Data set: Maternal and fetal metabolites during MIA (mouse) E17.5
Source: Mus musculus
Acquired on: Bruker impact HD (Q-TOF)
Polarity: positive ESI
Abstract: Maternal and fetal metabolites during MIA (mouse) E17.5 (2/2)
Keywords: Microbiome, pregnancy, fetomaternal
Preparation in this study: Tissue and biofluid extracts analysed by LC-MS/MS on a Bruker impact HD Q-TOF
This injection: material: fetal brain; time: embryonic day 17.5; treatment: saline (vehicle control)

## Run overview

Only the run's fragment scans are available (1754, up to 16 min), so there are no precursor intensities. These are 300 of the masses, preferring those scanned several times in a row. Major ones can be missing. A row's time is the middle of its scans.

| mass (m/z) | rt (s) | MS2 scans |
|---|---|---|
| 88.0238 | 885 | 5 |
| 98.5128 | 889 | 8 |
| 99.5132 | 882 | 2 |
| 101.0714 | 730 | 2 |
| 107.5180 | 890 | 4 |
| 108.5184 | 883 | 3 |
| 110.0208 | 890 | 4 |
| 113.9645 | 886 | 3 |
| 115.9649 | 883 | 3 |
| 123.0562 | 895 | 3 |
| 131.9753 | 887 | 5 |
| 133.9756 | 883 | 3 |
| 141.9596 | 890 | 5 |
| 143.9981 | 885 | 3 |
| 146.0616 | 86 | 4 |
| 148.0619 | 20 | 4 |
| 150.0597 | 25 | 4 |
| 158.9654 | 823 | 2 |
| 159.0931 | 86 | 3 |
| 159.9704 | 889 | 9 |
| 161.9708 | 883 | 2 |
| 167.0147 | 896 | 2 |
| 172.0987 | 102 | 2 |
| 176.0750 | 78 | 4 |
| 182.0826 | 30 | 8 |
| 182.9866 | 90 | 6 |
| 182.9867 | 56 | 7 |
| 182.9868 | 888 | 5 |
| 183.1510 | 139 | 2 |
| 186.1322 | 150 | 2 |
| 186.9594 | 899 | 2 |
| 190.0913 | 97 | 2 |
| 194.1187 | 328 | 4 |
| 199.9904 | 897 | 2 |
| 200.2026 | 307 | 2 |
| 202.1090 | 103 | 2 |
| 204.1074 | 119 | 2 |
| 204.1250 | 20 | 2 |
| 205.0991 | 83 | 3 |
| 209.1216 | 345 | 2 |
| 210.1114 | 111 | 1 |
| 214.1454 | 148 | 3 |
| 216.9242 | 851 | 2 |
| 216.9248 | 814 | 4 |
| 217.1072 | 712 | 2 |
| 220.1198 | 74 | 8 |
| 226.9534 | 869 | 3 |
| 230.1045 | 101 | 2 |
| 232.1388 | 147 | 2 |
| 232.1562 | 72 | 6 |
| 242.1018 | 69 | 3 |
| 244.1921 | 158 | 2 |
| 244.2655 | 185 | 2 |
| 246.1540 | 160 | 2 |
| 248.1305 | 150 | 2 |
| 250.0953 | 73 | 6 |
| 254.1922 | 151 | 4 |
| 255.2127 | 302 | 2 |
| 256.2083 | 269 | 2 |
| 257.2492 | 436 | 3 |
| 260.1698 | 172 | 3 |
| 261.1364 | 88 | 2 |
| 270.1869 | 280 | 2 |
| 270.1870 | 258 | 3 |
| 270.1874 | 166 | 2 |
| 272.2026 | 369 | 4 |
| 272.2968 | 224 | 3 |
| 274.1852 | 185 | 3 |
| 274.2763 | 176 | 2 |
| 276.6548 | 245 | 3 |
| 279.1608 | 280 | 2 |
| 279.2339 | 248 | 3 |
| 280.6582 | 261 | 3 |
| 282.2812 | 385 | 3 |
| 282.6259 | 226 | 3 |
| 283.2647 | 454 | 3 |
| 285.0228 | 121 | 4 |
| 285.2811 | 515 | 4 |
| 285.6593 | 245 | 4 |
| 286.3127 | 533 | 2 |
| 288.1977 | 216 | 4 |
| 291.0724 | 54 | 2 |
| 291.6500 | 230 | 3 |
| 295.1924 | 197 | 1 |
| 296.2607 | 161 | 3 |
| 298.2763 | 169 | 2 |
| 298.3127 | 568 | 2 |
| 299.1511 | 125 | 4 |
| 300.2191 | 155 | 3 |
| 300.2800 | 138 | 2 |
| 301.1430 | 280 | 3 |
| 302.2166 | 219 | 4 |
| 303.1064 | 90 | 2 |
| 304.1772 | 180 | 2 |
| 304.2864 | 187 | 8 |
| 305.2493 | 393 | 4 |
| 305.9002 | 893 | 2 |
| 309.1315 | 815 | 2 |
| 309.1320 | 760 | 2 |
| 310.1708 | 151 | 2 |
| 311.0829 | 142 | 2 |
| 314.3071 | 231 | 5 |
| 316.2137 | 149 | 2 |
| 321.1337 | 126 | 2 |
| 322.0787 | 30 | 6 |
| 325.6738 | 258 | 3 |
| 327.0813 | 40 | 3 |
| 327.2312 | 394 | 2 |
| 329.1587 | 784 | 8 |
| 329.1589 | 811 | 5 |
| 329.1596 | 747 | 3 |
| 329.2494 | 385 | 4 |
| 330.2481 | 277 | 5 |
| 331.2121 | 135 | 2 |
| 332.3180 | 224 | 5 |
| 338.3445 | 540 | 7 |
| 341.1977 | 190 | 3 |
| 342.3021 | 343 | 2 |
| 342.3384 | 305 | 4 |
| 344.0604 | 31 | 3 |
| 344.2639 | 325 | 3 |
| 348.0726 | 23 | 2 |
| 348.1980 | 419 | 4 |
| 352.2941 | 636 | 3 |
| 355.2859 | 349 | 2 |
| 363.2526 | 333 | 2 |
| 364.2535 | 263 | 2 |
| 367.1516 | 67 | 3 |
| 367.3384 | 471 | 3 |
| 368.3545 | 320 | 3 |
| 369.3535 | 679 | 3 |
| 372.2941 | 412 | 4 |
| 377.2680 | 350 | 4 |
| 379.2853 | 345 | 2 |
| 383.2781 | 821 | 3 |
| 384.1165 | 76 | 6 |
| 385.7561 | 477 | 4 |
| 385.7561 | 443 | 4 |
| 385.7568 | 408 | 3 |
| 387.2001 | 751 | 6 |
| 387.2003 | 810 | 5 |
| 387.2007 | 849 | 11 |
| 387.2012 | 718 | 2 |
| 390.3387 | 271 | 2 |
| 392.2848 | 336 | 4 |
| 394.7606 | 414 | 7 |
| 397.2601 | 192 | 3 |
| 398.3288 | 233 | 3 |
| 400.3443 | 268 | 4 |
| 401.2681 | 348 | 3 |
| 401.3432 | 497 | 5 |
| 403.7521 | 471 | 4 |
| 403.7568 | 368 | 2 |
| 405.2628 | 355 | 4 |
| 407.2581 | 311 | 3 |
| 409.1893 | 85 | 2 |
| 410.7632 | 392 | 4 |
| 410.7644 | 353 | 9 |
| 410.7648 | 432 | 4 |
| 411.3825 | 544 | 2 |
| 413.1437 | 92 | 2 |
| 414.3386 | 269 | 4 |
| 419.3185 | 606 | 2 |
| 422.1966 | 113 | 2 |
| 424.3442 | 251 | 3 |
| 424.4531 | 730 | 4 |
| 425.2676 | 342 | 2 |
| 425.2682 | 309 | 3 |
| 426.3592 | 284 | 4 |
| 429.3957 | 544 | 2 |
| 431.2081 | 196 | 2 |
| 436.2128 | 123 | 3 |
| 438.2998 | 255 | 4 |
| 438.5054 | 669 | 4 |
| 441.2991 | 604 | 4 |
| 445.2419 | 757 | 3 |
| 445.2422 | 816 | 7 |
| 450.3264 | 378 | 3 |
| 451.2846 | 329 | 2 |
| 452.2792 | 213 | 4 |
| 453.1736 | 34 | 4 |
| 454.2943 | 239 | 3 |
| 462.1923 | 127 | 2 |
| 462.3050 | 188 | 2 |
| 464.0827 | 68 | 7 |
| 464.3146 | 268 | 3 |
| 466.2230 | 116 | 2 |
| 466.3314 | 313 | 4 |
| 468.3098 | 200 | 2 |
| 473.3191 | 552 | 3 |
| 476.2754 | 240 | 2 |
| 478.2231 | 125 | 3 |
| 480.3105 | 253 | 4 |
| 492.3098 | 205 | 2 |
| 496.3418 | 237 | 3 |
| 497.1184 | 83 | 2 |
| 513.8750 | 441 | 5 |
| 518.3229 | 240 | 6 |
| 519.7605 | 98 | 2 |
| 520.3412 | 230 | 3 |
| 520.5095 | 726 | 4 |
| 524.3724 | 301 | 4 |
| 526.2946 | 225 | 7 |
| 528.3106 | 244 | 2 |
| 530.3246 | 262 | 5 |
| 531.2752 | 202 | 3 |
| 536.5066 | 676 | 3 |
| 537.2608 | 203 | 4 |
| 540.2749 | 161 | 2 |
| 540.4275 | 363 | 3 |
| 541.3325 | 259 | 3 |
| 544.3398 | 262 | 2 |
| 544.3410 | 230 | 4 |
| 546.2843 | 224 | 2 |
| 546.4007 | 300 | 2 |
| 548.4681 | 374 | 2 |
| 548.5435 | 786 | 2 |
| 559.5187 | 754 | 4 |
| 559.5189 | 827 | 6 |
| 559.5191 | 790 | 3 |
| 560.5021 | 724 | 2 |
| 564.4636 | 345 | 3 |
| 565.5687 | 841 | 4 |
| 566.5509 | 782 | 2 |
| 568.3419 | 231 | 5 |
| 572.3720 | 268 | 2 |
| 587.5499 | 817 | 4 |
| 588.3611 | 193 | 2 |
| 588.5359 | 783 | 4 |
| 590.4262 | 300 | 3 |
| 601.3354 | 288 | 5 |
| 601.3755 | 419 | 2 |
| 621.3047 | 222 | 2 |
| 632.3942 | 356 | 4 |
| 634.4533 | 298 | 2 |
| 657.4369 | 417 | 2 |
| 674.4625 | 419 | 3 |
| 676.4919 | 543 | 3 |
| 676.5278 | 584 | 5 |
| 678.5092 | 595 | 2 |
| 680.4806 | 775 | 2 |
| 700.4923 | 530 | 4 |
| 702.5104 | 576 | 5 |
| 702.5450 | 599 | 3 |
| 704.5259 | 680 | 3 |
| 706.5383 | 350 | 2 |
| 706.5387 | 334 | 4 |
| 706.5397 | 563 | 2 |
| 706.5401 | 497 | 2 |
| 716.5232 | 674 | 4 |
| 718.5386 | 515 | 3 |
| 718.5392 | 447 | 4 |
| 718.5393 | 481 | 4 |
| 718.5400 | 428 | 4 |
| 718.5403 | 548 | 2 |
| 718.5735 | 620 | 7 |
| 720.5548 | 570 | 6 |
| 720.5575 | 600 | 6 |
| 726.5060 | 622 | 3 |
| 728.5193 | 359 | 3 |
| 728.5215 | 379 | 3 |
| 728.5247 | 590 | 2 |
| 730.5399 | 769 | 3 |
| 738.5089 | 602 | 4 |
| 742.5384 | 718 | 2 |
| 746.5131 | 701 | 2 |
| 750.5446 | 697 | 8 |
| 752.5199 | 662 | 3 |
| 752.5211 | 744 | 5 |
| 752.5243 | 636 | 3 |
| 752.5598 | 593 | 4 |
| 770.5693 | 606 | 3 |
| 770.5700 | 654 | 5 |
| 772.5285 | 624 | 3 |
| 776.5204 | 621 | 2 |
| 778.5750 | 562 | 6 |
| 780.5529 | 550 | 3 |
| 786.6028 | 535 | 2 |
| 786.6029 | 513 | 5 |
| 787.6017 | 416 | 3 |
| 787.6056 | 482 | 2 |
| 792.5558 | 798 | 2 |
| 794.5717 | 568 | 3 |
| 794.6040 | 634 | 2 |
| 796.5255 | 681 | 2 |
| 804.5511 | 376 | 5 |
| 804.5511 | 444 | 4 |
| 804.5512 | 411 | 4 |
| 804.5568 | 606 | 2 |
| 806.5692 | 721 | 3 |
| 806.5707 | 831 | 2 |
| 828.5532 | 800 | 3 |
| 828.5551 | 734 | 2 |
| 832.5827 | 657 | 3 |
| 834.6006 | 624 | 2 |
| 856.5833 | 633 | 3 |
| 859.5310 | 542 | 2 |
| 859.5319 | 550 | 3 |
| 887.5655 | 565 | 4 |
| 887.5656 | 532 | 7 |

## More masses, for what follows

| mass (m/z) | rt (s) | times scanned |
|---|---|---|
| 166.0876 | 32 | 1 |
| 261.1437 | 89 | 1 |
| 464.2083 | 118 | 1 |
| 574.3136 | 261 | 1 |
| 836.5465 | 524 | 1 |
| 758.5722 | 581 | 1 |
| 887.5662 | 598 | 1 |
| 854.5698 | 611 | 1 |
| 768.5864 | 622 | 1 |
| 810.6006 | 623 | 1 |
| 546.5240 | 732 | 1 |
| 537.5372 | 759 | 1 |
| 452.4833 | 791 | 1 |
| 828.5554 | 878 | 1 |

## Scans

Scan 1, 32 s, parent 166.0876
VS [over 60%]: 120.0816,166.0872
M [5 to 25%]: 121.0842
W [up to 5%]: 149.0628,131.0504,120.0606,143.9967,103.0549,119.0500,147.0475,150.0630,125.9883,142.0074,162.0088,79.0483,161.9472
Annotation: [M+H]+ of C9H11NO2; best candidate, uncertain: Phenylalanine, NC(Cc1ccccc1)C(=O)O. This scan alone may not settle the call.
Peak assignments:
120.0816 = C8H10N+ loss of CH2O2
166.0872 = precursor
Candidates for C9H11NO2 [M+H]+, with the chance of each:
Phenylalanine, NC(Cc1ccccc1)C(=O)O, p=0.54
other, p=0.46

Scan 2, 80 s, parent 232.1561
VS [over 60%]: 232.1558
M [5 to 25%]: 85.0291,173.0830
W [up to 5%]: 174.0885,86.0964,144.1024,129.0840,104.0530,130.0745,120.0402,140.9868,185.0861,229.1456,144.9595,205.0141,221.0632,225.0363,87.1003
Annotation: acylcarnitine; CAR 4:0; C11H21NO4; [M+H]+.
Peak assignments:
85.0291 = C4H5O2+ loss of C7H17NO2
86.0964 = C5H12N+ loss of C6H10O4
144.1024 = C7H14NO2+ loss of C4H8O2
173.0830 = C8H13O4+ loss of C3H9N
232.1558 = precursor

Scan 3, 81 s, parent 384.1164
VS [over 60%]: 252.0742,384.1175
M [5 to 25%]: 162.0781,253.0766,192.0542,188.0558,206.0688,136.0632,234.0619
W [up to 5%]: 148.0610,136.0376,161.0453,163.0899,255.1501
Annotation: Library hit: S-N6-succinyladenosine; C14H17N5O8; [M+H]+; O=C(O)CC(Nc1ncnc2c1ncn2C1OC(CO)C(O)C1O)C(=O)O.
Peak assignments:
136.0632 = C5H6N5+ protonated adenine
148.0610 = C5H10NO4+
188.0558 = C7H10NO5+ loss of C7H8N4O3
252.0742 = C9H10N5O4+ from *n1cnc2c(NC(CC(=O)O)C(=O)O)ncnc21
384.1175 = precursor

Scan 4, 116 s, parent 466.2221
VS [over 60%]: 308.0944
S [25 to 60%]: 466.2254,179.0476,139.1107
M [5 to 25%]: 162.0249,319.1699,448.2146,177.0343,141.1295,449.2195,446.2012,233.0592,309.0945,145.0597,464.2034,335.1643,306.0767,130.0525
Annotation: [M+H]+ of C19H35N3O8S; a weak lead is CCCCCC(O)C(CCO)SCC(NC(=O)CCC(N)C(=O)O)C(=O)NCC(=O)O or something close to it.
Peak assignments:
141.1295 = C9H17O+
179.0476 = C8H7N2O3+
306.0767 = C10H16N3O6S+ loss of C9H20O2
308.0944 = C10H18N3O6S+ loss of C9H18O2
448.2146 = C19H34N3O7S+ loss of H2O
466.2254 = precursor
Candidates for C19H35N3O8S [M+H]+, with the chance of each:
CCCCCC(O)C(CCO)SCC(NC(=O)CCC(N)C(=O)O)C(=O)NCC(=O)O, p=0.35
other, p=0.65

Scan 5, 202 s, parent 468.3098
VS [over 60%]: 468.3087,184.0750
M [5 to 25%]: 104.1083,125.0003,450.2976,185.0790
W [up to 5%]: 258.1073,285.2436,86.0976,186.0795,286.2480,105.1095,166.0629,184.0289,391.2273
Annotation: Level 3: LPC 14:0 | C22H46NO7P | [M+H]+.
Peak assignments:
104.1083 = C5H14NO+
125.0003 = C2H6O4P+
184.0750 = C5H15NO4P+
450.2976 = C22H45NO6P+ loss of H2O
468.3087 = precursor

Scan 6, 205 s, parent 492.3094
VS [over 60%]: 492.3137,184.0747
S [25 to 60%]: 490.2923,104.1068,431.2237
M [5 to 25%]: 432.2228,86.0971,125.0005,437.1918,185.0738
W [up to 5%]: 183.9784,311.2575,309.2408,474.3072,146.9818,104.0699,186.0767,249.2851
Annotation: Probably LPC 16:2, C24H46NO7P, as [M+H]+.
Peak assignments:
86.0971 = C5H12N+
104.0699 = C4H10NO2+
104.1068 = C5H14NO+
125.0005 = C2H6O4P+
184.0747 = C5H15NO4P+
311.2575 = C19H35O3+ loss of C5H12NO4P
492.3137 = precursor

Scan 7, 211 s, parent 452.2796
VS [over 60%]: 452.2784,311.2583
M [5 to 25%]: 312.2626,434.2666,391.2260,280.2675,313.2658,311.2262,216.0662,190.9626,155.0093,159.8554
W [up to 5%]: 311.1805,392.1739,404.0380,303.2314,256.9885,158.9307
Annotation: [M+H]+ of LPE 16:1, C21H42NO7P (rule-based lipid annotation). The chain is known only by its carbons and double bonds.
Peak assignments:
280.2675 = C18H34NO+ loss of C3H9O6P
303.2314 = C20H31O2+
311.2262 = C18H31O4+
311.2583 = C19H35O3+ loss of C2H8NO4P
391.2260 = C19H36O6P+ loss of C2H7NO
434.2666 = C21H41NO6P+ loss of H2O
452.2784 = precursor

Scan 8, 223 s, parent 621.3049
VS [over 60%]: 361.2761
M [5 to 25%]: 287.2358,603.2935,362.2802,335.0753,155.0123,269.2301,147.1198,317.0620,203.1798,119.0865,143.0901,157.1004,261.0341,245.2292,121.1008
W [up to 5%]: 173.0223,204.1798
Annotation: Probably LPI 20:4, C29H49O12P, as [M+H]+.
Peak assignments:
119.0865 = C9H11+
121.1008 = C9H13+
155.0123 = C3H8O5P+
173.0223 = C3H10O6P+
203.1798 = C15H23+
245.2292 = C18H29+
269.2301 = C20H29+
361.2761 = C23H37O3+
603.2935 = C29H48O11P+ loss of H2O

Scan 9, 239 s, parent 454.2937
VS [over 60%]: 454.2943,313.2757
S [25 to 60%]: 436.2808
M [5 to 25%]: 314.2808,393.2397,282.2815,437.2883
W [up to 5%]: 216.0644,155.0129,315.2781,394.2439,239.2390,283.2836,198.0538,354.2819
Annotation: [M+H]+ of LPE 16:0, C21H44NO7P (rule-based lipid annotation).
Peak assignments:
282.2815 = C18H36NO+ loss of C3H9O6P
313.2757 = C19H37O3+ loss of C2H8NO4P
393.2397 = C19H38O6P+ loss of C2H7NO
454.2943 = precursor

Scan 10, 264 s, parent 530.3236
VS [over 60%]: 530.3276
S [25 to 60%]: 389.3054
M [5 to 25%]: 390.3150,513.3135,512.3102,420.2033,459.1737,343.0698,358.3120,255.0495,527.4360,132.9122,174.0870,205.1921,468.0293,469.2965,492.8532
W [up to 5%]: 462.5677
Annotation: Fragments are those of a lysophosphatidylethanolamine. Mass fits LPE 22:4, C27H48NO7P, as [M+H]+. Double-bond position and branching are not determined.
Peak assignments:
358.3120 = C24H40NO+ loss of C3H9O6P
389.3054 = C25H41O3+ loss of C2H8NO4P
390.3150 = C21H45NO3P+ loss of C6H4O4
530.3276 = precursor

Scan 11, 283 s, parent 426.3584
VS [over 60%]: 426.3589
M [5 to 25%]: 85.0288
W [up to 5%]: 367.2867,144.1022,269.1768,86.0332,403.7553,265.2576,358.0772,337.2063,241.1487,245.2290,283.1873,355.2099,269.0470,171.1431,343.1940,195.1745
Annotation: Fragments are those of a acylcarnitine. Mass fits CAR 18:1, C25H47NO4, as [M+H]+. The chain is known only by its carbons and double bonds.
Peak assignments:
85.0288 = C4H5O2+
144.1022 = C7H14NO2+
195.1745 = C13H23O+
269.1768 = C15H25O4+ loss of C10H23N
367.2867 = C22H39O4+ loss of C3H9N
426.3589 = precursor

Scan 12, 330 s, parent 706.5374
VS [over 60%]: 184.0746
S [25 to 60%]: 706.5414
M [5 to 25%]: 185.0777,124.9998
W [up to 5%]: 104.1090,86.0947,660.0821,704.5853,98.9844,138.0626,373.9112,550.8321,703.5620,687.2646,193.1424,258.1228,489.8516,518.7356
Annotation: PC 30:0, C38H76NO8P, [M+H]+; phosphatidylcholine by its class-specific fragments.
Peak assignments:
104.1090 = C5H14NO+
124.9998 = C2H6O4P+
184.0746 = C5H15NO4P+
706.5414 = precursor

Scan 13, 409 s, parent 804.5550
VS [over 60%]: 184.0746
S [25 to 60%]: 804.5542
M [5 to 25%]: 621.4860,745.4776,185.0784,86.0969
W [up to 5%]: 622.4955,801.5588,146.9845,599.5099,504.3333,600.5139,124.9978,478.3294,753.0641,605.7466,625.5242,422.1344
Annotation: [M+H]+ of PC 38:7, C46H78NO8P.
Peak assignments:
86.0969 = C5H12N+
146.9845 = C4H4O4P+
184.0746 = C5H15NO4P+
622.4955 = C37H69NO4P+ loss of C9H10O4
804.5542 = precursor

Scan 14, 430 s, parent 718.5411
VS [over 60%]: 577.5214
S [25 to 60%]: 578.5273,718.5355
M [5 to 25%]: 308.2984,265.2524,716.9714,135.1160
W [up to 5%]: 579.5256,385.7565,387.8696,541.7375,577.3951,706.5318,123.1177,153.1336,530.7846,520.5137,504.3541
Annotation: Lipid: PE 34:1 (C39H76NO8P, [M+H]+).
Peak assignments:
265.2524 = C18H33O+
308.2984 = C20H38NO+
577.5214 = C37H69O4+ loss of C2H8NO4P
718.5355 = precursor

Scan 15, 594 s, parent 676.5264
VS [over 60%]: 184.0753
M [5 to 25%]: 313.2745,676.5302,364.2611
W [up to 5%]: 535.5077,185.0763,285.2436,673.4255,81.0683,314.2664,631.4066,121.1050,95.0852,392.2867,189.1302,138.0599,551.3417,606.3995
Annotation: [M+H]+ of PC O-29:1, C37H74NO7P (rule-based lipid annotation).
Peak assignments:
184.0753 = C5H15NO4P+
313.2745 = C19H37O3+
364.2611 = C18H39NO4P+
676.5302 = precursor

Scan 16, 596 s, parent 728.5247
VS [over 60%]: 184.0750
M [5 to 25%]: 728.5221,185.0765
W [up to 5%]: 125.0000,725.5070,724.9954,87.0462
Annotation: PC 32:3, C40H74NO8P, [M+H]+; phosphatidylcholine by its class-specific fragments. Only the total of carbons and double bonds is known.
Peak assignments:
125.0000 = C2H6O4P+
184.0750 = C5H15NO4P+
728.5221 = precursor

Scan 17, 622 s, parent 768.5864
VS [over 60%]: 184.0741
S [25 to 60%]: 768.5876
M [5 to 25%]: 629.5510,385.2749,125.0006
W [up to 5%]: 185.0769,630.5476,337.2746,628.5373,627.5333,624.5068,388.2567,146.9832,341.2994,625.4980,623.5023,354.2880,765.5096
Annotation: Probably PC O-36:4, C44H82NO7P, as [M+H]+. This scan alone may not settle the call.
Peak assignments:
125.0006 = C2H6O4P+
184.0741 = C5H15NO4P+
337.2746 = C21H37O3+
630.5476 = C40H72NO4+ loss of C4H11O3P
768.5876 = precursor

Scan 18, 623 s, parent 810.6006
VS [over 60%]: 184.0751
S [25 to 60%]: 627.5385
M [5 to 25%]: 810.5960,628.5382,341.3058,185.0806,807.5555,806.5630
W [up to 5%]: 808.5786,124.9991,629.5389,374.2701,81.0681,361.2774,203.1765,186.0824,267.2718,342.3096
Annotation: Level 3: PC 38:4 | C46H84NO8P | [M+H]+.
Peak assignments:
184.0751 = C5H15NO4P+
341.3058 = C21H41O3+
627.5385 = C41H71O4+ loss of C5H14NO4P

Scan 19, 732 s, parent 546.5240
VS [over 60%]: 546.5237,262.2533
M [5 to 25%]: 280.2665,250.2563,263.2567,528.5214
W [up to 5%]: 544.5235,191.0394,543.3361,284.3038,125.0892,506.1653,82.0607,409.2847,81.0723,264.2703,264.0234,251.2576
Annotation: A weak lead: Cer 36:2;O2, C36H69NO3, [M+H-H2O]+.
Peak assignments:
250.2563 = C17H32N+
262.2533 = C18H32N+
280.2665 = C18H34NO+
528.5214 = C36H66NO+ loss of H2O
546.5237 = precursor

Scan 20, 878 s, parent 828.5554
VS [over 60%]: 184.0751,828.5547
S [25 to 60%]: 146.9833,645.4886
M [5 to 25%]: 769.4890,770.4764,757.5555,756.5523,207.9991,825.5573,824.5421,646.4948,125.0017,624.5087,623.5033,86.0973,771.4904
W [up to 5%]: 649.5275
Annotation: Probably PC 40:9, C48H78NO8P, as [M+H]+.
Peak assignments:
86.0973 = C5H12N+
125.0017 = C2H6O4P+
184.0751 = C5H15NO4P+
649.5275 = C43H69O4+ loss of C5H10NO4P
757.5555 = C46H78O6P+ loss of C2HNO2
769.4890 = C45H70O8P+ loss of C3H9N
770.4764 = C44H69NO8P+ loss of C4H10
828.5547 = precursor

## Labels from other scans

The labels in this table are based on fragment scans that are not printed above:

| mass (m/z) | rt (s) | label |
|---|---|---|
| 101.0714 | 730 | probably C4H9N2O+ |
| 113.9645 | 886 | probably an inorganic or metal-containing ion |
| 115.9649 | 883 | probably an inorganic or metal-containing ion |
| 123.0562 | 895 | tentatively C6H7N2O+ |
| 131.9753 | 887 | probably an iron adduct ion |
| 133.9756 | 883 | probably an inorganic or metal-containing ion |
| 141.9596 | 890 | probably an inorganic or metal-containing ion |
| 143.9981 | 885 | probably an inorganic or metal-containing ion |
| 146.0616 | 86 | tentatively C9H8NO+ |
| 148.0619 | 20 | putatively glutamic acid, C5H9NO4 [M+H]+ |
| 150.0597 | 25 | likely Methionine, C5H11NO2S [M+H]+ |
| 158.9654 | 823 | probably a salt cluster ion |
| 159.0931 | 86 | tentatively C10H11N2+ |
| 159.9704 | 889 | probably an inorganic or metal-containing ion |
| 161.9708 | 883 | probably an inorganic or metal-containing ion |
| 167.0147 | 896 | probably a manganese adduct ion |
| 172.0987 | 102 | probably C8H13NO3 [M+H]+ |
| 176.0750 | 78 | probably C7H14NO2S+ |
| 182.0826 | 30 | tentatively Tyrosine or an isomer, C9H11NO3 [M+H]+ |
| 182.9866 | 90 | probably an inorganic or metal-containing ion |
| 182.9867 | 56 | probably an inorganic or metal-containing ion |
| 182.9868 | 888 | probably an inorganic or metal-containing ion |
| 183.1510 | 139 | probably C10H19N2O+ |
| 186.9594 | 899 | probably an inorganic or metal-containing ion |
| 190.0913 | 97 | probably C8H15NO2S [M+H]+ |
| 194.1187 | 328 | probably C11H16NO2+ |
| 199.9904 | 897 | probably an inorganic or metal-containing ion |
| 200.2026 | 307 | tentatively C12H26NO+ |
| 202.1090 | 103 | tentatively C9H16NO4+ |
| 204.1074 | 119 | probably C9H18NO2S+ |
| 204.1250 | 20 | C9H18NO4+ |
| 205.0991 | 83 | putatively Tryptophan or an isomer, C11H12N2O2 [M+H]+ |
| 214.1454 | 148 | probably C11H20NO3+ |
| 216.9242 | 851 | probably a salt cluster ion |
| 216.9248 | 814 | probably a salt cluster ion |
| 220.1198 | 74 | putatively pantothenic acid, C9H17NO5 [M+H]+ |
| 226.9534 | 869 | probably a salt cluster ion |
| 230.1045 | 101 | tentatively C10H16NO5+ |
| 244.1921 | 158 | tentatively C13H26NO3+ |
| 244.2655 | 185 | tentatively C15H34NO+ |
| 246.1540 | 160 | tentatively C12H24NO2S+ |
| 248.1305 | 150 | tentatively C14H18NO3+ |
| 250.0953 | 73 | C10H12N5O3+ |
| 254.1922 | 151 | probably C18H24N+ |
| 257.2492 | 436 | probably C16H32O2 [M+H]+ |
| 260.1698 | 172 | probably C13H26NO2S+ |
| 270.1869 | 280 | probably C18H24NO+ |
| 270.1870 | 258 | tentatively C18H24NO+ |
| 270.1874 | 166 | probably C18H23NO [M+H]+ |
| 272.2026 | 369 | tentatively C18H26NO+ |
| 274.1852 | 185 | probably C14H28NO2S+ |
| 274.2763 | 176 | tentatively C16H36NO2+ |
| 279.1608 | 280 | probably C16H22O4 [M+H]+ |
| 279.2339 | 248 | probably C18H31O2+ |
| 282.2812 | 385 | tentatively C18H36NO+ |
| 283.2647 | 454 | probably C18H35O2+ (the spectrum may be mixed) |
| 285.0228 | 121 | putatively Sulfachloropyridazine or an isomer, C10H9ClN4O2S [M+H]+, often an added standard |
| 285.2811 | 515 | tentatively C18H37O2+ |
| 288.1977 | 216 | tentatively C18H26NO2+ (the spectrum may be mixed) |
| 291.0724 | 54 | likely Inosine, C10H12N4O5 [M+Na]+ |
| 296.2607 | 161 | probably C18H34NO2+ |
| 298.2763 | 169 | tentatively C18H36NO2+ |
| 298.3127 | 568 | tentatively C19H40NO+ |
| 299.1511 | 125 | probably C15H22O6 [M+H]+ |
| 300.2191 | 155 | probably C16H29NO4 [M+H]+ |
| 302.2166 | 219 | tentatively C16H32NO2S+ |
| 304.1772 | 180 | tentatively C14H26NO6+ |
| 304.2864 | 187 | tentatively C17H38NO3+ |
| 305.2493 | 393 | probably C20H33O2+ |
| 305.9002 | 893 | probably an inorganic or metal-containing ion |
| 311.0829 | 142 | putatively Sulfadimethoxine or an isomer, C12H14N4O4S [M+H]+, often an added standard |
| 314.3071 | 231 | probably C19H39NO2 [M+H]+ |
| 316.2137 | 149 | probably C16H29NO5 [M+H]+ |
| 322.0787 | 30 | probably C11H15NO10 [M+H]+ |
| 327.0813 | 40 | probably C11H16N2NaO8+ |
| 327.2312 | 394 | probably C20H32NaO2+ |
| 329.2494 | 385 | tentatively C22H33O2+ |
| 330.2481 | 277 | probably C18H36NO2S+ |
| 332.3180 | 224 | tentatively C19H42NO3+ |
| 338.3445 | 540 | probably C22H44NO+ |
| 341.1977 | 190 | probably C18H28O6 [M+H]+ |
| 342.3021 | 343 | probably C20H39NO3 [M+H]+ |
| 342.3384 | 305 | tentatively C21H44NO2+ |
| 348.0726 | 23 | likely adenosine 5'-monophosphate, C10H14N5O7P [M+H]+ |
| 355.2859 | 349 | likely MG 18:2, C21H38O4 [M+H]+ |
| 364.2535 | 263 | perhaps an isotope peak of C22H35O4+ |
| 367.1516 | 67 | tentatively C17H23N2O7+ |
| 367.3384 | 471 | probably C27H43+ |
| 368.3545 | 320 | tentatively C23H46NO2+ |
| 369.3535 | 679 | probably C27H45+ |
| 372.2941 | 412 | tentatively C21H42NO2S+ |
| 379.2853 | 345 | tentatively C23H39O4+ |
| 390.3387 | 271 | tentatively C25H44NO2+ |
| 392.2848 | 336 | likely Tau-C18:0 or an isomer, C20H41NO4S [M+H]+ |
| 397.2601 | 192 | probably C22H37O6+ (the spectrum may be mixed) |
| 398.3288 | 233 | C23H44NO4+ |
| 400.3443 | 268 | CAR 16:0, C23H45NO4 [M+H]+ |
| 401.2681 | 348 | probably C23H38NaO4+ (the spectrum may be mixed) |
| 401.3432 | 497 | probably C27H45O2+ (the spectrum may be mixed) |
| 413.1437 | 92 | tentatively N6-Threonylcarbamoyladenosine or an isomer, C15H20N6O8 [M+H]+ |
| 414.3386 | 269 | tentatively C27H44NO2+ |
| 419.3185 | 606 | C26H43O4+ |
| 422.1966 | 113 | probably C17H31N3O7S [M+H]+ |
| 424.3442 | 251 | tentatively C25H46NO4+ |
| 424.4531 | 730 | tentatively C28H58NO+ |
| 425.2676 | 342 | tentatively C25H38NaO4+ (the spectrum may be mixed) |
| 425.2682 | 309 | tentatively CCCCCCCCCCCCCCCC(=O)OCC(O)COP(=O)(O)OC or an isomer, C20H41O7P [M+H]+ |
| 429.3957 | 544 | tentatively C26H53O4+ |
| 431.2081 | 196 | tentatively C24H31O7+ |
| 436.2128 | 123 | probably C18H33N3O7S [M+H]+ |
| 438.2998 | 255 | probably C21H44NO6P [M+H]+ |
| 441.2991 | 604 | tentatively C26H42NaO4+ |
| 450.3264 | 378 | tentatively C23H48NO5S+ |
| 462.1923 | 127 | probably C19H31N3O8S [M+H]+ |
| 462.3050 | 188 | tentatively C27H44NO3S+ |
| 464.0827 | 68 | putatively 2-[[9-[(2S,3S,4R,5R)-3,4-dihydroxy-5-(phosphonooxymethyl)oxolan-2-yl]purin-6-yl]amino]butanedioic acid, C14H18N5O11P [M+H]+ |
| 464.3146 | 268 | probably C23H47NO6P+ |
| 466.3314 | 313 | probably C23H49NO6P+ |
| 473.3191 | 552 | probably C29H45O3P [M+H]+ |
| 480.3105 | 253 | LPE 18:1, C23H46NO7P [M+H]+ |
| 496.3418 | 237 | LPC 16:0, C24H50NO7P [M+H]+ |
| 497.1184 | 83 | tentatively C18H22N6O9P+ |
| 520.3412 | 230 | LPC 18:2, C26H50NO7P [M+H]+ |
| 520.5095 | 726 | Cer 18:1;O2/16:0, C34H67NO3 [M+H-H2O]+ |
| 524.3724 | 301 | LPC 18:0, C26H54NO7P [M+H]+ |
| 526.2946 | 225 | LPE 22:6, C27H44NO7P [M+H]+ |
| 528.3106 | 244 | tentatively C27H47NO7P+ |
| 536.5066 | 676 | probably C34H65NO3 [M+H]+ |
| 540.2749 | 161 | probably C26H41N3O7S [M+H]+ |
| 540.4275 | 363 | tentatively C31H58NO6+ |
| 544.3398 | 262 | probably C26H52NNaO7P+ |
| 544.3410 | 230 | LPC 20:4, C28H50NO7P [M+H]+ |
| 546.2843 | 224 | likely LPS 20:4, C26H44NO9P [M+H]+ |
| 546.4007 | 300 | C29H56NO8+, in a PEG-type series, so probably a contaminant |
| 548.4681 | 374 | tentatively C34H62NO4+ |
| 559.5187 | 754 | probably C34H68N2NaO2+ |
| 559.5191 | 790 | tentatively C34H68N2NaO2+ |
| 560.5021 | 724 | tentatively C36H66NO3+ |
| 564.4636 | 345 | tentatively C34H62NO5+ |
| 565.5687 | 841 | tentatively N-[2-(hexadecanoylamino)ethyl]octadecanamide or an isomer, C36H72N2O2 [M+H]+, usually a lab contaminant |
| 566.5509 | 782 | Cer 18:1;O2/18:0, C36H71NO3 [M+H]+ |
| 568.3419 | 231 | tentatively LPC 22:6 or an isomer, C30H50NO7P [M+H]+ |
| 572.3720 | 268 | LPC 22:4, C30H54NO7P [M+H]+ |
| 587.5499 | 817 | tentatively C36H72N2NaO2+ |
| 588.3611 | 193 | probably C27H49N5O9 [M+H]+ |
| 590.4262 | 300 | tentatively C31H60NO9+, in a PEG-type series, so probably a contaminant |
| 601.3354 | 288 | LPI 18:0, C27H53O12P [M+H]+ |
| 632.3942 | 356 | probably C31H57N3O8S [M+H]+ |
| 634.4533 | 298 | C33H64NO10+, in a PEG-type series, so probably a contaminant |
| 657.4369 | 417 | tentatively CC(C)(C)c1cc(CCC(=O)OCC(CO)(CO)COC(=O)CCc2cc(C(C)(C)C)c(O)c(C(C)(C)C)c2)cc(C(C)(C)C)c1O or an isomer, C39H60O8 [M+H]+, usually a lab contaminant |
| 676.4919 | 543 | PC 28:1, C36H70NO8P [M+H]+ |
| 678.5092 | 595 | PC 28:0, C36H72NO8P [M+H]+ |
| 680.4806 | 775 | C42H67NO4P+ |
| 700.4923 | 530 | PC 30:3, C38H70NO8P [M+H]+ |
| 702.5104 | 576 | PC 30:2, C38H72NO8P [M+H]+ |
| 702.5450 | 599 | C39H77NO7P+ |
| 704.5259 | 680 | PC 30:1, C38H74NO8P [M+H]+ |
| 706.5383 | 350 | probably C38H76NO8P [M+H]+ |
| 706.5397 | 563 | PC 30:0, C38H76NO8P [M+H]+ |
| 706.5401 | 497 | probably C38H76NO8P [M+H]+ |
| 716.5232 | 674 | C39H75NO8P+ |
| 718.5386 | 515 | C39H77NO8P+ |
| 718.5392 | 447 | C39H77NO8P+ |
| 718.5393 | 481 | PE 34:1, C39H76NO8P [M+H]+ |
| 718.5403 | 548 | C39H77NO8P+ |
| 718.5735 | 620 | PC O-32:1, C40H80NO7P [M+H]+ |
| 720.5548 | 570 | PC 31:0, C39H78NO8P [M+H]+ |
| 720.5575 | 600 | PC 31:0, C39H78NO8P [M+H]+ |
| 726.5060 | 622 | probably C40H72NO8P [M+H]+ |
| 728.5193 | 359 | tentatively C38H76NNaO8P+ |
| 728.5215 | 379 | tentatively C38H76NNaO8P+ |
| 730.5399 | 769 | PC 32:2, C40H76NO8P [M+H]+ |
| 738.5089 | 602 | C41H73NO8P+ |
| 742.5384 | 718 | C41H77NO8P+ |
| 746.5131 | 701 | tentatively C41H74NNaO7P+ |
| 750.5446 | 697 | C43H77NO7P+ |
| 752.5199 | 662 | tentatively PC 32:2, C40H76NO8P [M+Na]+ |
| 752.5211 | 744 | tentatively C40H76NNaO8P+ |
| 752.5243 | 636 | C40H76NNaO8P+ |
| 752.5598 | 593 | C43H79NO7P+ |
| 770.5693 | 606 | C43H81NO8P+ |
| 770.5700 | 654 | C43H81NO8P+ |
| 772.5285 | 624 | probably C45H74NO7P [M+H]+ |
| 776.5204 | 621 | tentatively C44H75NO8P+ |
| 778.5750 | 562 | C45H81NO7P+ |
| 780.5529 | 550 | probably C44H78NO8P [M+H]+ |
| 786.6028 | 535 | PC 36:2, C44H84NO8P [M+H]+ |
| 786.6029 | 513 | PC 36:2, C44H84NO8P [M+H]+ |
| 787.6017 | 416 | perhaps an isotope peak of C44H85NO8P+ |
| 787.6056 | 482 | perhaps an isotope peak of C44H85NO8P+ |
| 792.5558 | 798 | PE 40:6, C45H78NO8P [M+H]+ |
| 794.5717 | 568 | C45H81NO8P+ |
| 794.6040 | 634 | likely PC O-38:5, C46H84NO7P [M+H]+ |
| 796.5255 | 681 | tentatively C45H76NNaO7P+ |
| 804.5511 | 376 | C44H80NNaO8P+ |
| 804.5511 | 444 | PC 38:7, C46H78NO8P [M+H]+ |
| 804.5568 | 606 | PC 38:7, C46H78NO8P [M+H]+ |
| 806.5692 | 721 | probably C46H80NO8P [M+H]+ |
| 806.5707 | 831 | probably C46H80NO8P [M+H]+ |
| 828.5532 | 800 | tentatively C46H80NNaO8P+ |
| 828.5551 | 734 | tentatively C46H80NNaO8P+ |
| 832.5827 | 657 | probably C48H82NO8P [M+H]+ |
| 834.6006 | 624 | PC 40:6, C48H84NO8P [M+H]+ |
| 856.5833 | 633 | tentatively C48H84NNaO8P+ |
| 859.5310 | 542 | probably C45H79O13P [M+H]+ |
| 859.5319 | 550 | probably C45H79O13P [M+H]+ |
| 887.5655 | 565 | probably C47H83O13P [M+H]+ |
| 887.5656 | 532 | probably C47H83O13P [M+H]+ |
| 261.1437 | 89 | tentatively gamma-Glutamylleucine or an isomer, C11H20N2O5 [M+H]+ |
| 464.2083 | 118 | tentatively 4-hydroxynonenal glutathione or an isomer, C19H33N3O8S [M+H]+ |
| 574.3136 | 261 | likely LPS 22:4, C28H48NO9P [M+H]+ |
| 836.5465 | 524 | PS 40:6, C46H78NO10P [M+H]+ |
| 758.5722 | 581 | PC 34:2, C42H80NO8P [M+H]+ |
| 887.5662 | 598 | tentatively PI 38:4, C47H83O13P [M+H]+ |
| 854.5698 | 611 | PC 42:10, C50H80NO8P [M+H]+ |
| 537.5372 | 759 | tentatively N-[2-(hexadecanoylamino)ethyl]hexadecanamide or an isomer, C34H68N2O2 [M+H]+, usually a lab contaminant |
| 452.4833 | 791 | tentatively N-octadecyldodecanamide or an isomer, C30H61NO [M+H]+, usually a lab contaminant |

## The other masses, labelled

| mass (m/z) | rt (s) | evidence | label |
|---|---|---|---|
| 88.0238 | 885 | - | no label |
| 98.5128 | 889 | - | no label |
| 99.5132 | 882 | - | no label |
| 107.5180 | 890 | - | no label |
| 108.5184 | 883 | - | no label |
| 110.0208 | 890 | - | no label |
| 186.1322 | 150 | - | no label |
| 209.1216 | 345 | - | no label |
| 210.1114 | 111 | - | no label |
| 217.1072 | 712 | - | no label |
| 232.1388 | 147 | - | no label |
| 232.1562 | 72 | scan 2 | CAR 4:0, C11H21NO4 [M+H]+ |
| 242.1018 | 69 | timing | probably [M+Na]+ of the molecule that gives 220.1198 (putatively pantothenic acid) |
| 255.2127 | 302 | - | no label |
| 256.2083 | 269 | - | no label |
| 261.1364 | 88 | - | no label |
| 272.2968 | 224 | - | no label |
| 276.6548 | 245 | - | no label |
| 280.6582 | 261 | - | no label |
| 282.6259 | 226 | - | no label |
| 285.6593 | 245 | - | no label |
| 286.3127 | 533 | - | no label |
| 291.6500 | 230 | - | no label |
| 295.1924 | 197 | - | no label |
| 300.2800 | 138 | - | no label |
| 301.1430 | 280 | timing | probably [M+Na]+ of the molecule that gives 279.1608 (C16H22O4) |
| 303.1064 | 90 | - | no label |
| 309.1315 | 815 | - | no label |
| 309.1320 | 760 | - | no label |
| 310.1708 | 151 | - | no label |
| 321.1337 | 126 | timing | probably [M+Na]+ of the molecule that gives 299.1511 (C15H22O6) |
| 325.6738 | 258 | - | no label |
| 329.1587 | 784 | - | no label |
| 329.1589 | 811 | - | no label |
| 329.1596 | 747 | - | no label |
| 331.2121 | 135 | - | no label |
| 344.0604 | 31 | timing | probably [M+Na]+ of the molecule that gives 322.0787 (C11H15NO10) |
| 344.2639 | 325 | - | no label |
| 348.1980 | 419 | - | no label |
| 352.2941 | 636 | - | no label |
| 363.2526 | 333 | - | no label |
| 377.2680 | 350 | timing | probably [M+Na]+ of the molecule that gives 355.2859 (likely MG 18:2) |
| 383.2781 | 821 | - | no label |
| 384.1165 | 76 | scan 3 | putatively S-N6-succinyladenosine, C14H17N5O8 [M+H]+ |
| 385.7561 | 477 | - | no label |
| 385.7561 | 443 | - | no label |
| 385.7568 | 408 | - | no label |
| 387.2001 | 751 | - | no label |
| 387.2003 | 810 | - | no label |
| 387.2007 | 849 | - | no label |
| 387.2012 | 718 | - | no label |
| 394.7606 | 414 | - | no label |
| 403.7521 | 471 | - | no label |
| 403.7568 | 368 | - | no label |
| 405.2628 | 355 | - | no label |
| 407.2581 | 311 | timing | probably [M+H-H2O]+ of the molecule that gives 425.2682 (tentatively CCCCCCCCCCCCCCCC(=O)OCC(O)COP(=O)(O)OC or an isomer) |
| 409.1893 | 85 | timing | probably [2M+H]+ of the molecule that gives 205.0991 (putatively Tryptophan or an isomer) |
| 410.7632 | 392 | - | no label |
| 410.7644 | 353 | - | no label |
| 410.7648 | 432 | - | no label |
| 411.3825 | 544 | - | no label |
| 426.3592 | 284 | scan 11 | CAR 18:1, C25H47NO4 [M+H]+ |
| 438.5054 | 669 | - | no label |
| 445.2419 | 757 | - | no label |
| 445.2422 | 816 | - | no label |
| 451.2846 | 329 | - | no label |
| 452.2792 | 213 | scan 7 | LPE 16:1, C21H42NO7P [M+H]+ |
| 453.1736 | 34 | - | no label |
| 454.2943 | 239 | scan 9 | LPE 16:0, C21H44NO7P [M+H]+ |
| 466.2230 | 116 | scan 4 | tentatively CCCCCC(O)C(CCO)SCC(NC(=O)CCC(N)C(=O)O)C(=O)NCC(=O)O or an isomer, C19H35N3O8S [M+H]+ |
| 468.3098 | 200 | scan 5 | LPC 14:0, C22H46NO7P [M+H]+ |
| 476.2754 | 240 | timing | probably [M+Na]+ of the molecule that gives 454.2943 (LPE 16:0) |
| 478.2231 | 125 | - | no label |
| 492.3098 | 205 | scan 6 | likely LPC 16:2, C24H46NO7P [M+H]+ |
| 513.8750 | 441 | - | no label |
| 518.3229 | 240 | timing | probably [M+Na]+ of the molecule that gives 496.3418 (LPC 16:0) |
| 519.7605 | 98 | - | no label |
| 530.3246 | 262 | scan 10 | LPE 22:4, C27H48NO7P [M+H]+ |
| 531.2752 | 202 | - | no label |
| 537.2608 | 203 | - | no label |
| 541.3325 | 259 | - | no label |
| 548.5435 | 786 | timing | probably [M+H-H2O]+ of the molecule that gives 566.5509 (Cer 18:1;O2/18:0) |
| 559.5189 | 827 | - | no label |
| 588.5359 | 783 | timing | probably [M+Na]+ of the molecule that gives 566.5509 (Cer 18:1;O2/18:0) |
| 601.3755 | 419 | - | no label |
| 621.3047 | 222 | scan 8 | likely LPI 20:4, C29H49O12P [M+H]+ |
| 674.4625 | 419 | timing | probably [M+NH4]+ of the molecule that gives 657.4369 (C39H60O8), usually a lab contaminant |
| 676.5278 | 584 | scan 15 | PC O-29:1, C37H74NO7P [M+H]+ |
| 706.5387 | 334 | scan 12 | PC 30:0, C38H76NO8P [M+H]+ |
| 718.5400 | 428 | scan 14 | PE 34:1, C39H76NO8P [M+H]+ |
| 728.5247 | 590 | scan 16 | PC 32:3, C40H74NO8P [M+H]+ |
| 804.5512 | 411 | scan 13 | PC 38:7, C46H78NO8P [M+H]+ |
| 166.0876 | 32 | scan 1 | tentatively Phenylalanine, C9H11NO2 [M+H]+ |
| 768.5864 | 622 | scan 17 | likely PC O-36:4, C44H82NO7P [M+H]+ |
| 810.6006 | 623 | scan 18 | PC 38:4, C46H84NO8P [M+H]+ |
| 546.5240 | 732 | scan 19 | tentatively Cer 36:2;O2, C36H69NO3 [M+H-H2O]+ |
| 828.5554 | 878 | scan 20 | likely PC 40:9, C48H78NO8P [M+H]+ |

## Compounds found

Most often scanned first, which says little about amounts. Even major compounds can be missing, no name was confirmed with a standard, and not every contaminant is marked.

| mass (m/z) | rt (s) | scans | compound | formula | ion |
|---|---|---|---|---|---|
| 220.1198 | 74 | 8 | putatively pantothenic acid | C9H17NO5 | [M+H]+ |
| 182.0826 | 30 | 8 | tentatively Tyrosine or an isomer | C9H11NO3 | [M+H]+ |
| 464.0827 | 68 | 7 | putatively 2-[[9-[(2S,3S,4R,5R)-3,4-dihydroxy-5-(phosphonooxymethyl)oxolan-2-yl]purin-6-yl]amino]butanedioic acid | C14H18N5O11P | [M+H]+ |
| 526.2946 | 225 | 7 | LPE 22:6 | C27H44NO7P | [M+H]+ |
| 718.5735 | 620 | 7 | PC O-32:1 | C40H80NO7P | [M+H]+ |
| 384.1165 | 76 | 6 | putatively S-N6-succinyladenosine | C14H17N5O8 | [M+H]+ |
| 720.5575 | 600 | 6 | PC 31:0 | C39H78NO8P | [M+H]+ |
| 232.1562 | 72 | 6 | CAR 4:0 | C11H21NO4 | [M+H]+ |
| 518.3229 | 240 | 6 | LPC 16:0 | C24H50NO7P | probably [M+Na]+ |
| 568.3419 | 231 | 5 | tentatively LPC 22:6 or an isomer | C30H50NO7P | [M+H]+ |
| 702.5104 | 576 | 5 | PC 30:2 | C38H72NO8P | [M+H]+ |
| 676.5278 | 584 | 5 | PC O-29:1 | C37H74NO7P | [M+H]+ |
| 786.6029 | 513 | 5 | PC 36:2 | C44H84NO8P | [M+H]+ |
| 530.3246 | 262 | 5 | LPE 22:4 | C27H48NO7P | [M+H]+ |
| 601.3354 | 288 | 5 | LPI 18:0 | C27H53O12P | [M+H]+ |
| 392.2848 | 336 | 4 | likely Tau-C18:0 or an isomer | C20H41NO4S | [M+H]+ |
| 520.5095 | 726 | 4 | Cer 18:1;O2/16:0 | C34H67NO3 | [M+H-H2O]+ |
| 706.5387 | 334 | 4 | PC 30:0 | C38H76NO8P | [M+H]+ |
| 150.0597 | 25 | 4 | likely Methionine | C5H11NO2S | [M+H]+ |
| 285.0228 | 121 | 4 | putatively Sulfachloropyridazine or an isomer, often an added standard | C10H9ClN4O2S | [M+H]+ |
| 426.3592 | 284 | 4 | CAR 18:1 | C25H47NO4 | [M+H]+ |
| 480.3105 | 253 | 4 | LPE 18:1 | C23H46NO7P | [M+H]+ |
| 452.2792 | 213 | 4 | LPE 16:1 | C21H42NO7P | [M+H]+ |
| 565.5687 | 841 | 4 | tentatively N-[2-(hexadecanoylamino)ethyl]octadecanamide or an isomer, usually a lab contaminant | C36H72N2O2 | [M+H]+ |
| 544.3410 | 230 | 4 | LPC 20:4 | C28H50NO7P | [M+H]+ |
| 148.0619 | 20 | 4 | putatively glutamic acid | C5H9NO4 | [M+H]+ |
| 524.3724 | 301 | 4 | LPC 18:0 | C26H54NO7P | [M+H]+ |
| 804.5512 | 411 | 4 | PC 38:7 | C46H78NO8P | [M+H]+ |
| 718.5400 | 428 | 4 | PE 34:1 | C39H76NO8P | [M+H]+ |
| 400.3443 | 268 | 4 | CAR 16:0 | C23H45NO4 | [M+H]+ |
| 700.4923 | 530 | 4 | PC 30:3 | C38H70NO8P | [M+H]+ |
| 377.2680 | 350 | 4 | likely MG 18:2 | C21H38O4 | probably [M+Na]+ |
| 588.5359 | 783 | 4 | Cer 18:1;O2/18:0 | C36H71NO3 | probably [M+Na]+ |
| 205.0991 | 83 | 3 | putatively Tryptophan or an isomer | C11H12N2O2 | [M+H]+ |
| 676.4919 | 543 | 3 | PC 28:1 | C36H70NO8P | [M+H]+ |
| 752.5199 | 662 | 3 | tentatively PC 32:2 | C40H76NO8P | [M+Na]+ |
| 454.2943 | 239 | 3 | LPE 16:0 | C21H44NO7P | [M+H]+ |
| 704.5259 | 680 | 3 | PC 30:1 | C38H74NO8P | [M+H]+ |
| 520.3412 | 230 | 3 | LPC 18:2 | C26H50NO7P | [M+H]+ |
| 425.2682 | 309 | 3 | tentatively CCCCCCCCCCCCCCCC(=O)OCC(O)COP(=O)(O)OC or an isomer | C20H41O7P | [M+H]+ |
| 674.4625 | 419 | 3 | tentatively CC(C)(C)c1cc(CCC(=O)OCC(CO)(CO)COC(=O)CCc2cc(C(C)(C)C)c(O)c(C(C)(C)C)c2)cc(C(C)(C)C)c1O or an isomer, usually a lab contaminant | C39H60O8 | probably [M+NH4]+ |
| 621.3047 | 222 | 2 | likely LPI 20:4 | C29H49O12P | [M+H]+ |
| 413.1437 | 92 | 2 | tentatively N6-Threonylcarbamoyladenosine or an isomer | C15H20N6O8 | [M+H]+ |
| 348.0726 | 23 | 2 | likely adenosine 5'-monophosphate | C10H14N5O7P | [M+H]+ |
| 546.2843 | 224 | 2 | likely LPS 20:4 | C26H44NO9P | [M+H]+ |
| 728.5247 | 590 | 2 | PC 32:3 | C40H74NO8P | [M+H]+ |
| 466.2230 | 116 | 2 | tentatively CCCCCC(O)C(CCO)SCC(NC(=O)CCC(N)C(=O)O)C(=O)NCC(=O)O or an isomer | C19H35N3O8S | [M+H]+ |
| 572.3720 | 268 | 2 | LPC 22:4 | C30H54NO7P | [M+H]+ |
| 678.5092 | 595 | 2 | PC 28:0 | C36H72NO8P | [M+H]+ |
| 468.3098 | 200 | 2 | LPC 14:0 | C22H46NO7P | [M+H]+ |
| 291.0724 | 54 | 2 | likely Inosine | C10H12N4O5 | [M+Na]+ |
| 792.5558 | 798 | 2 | PE 40:6 | C45H78NO8P | [M+H]+ |
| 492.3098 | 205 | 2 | likely LPC 16:2 | C24H46NO7P | [M+H]+ |
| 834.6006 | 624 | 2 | PC 40:6 | C48H84NO8P | [M+H]+ |
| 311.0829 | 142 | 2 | putatively Sulfadimethoxine or an isomer, often an added standard | C12H14N4O4S | [M+H]+ |
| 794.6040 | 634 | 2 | likely PC O-38:5 | C46H84NO7P | [M+H]+ |
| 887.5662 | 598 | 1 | tentatively PI 38:4 | C47H83O13P | [M+H]+ |
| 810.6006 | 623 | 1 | PC 38:4 | C46H84NO8P | [M+H]+ |
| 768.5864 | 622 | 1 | likely PC O-36:4 | C44H82NO7P | [M+H]+ |
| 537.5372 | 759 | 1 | tentatively N-[2-(hexadecanoylamino)ethyl]hexadecanamide or an isomer, usually a lab contaminant | C34H68N2O2 | [M+H]+ |
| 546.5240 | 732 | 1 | tentatively Cer 36:2;O2 | C36H69NO3 | [M+H-H2O]+ |
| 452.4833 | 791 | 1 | tentatively N-octadecyldodecanamide or an isomer, usually a lab contaminant | C30H61NO | [M+H]+ |
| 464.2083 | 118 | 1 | tentatively 4-hydroxynonenal glutathione or an isomer | C19H33N3O8S | [M+H]+ |
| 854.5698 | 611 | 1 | PC 42:10 | C50H80NO8P | [M+H]+ |
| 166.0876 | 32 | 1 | tentatively Phenylalanine | C9H11NO2 | [M+H]+ |
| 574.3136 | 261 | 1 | likely LPS 22:4 | C28H48NO9P | [M+H]+ |
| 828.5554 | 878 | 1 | likely PC 40:9 | C48H78NO8P | [M+H]+ |
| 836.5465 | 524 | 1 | PS 40:6 | C46H78NO10P | [M+H]+ |
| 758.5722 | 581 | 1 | PC 34:2 | C42H80NO8P | [M+H]+ |
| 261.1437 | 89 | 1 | tentatively gamma-Glutamylleucine or an isomer | C11H20N2O5 | [M+H]+ |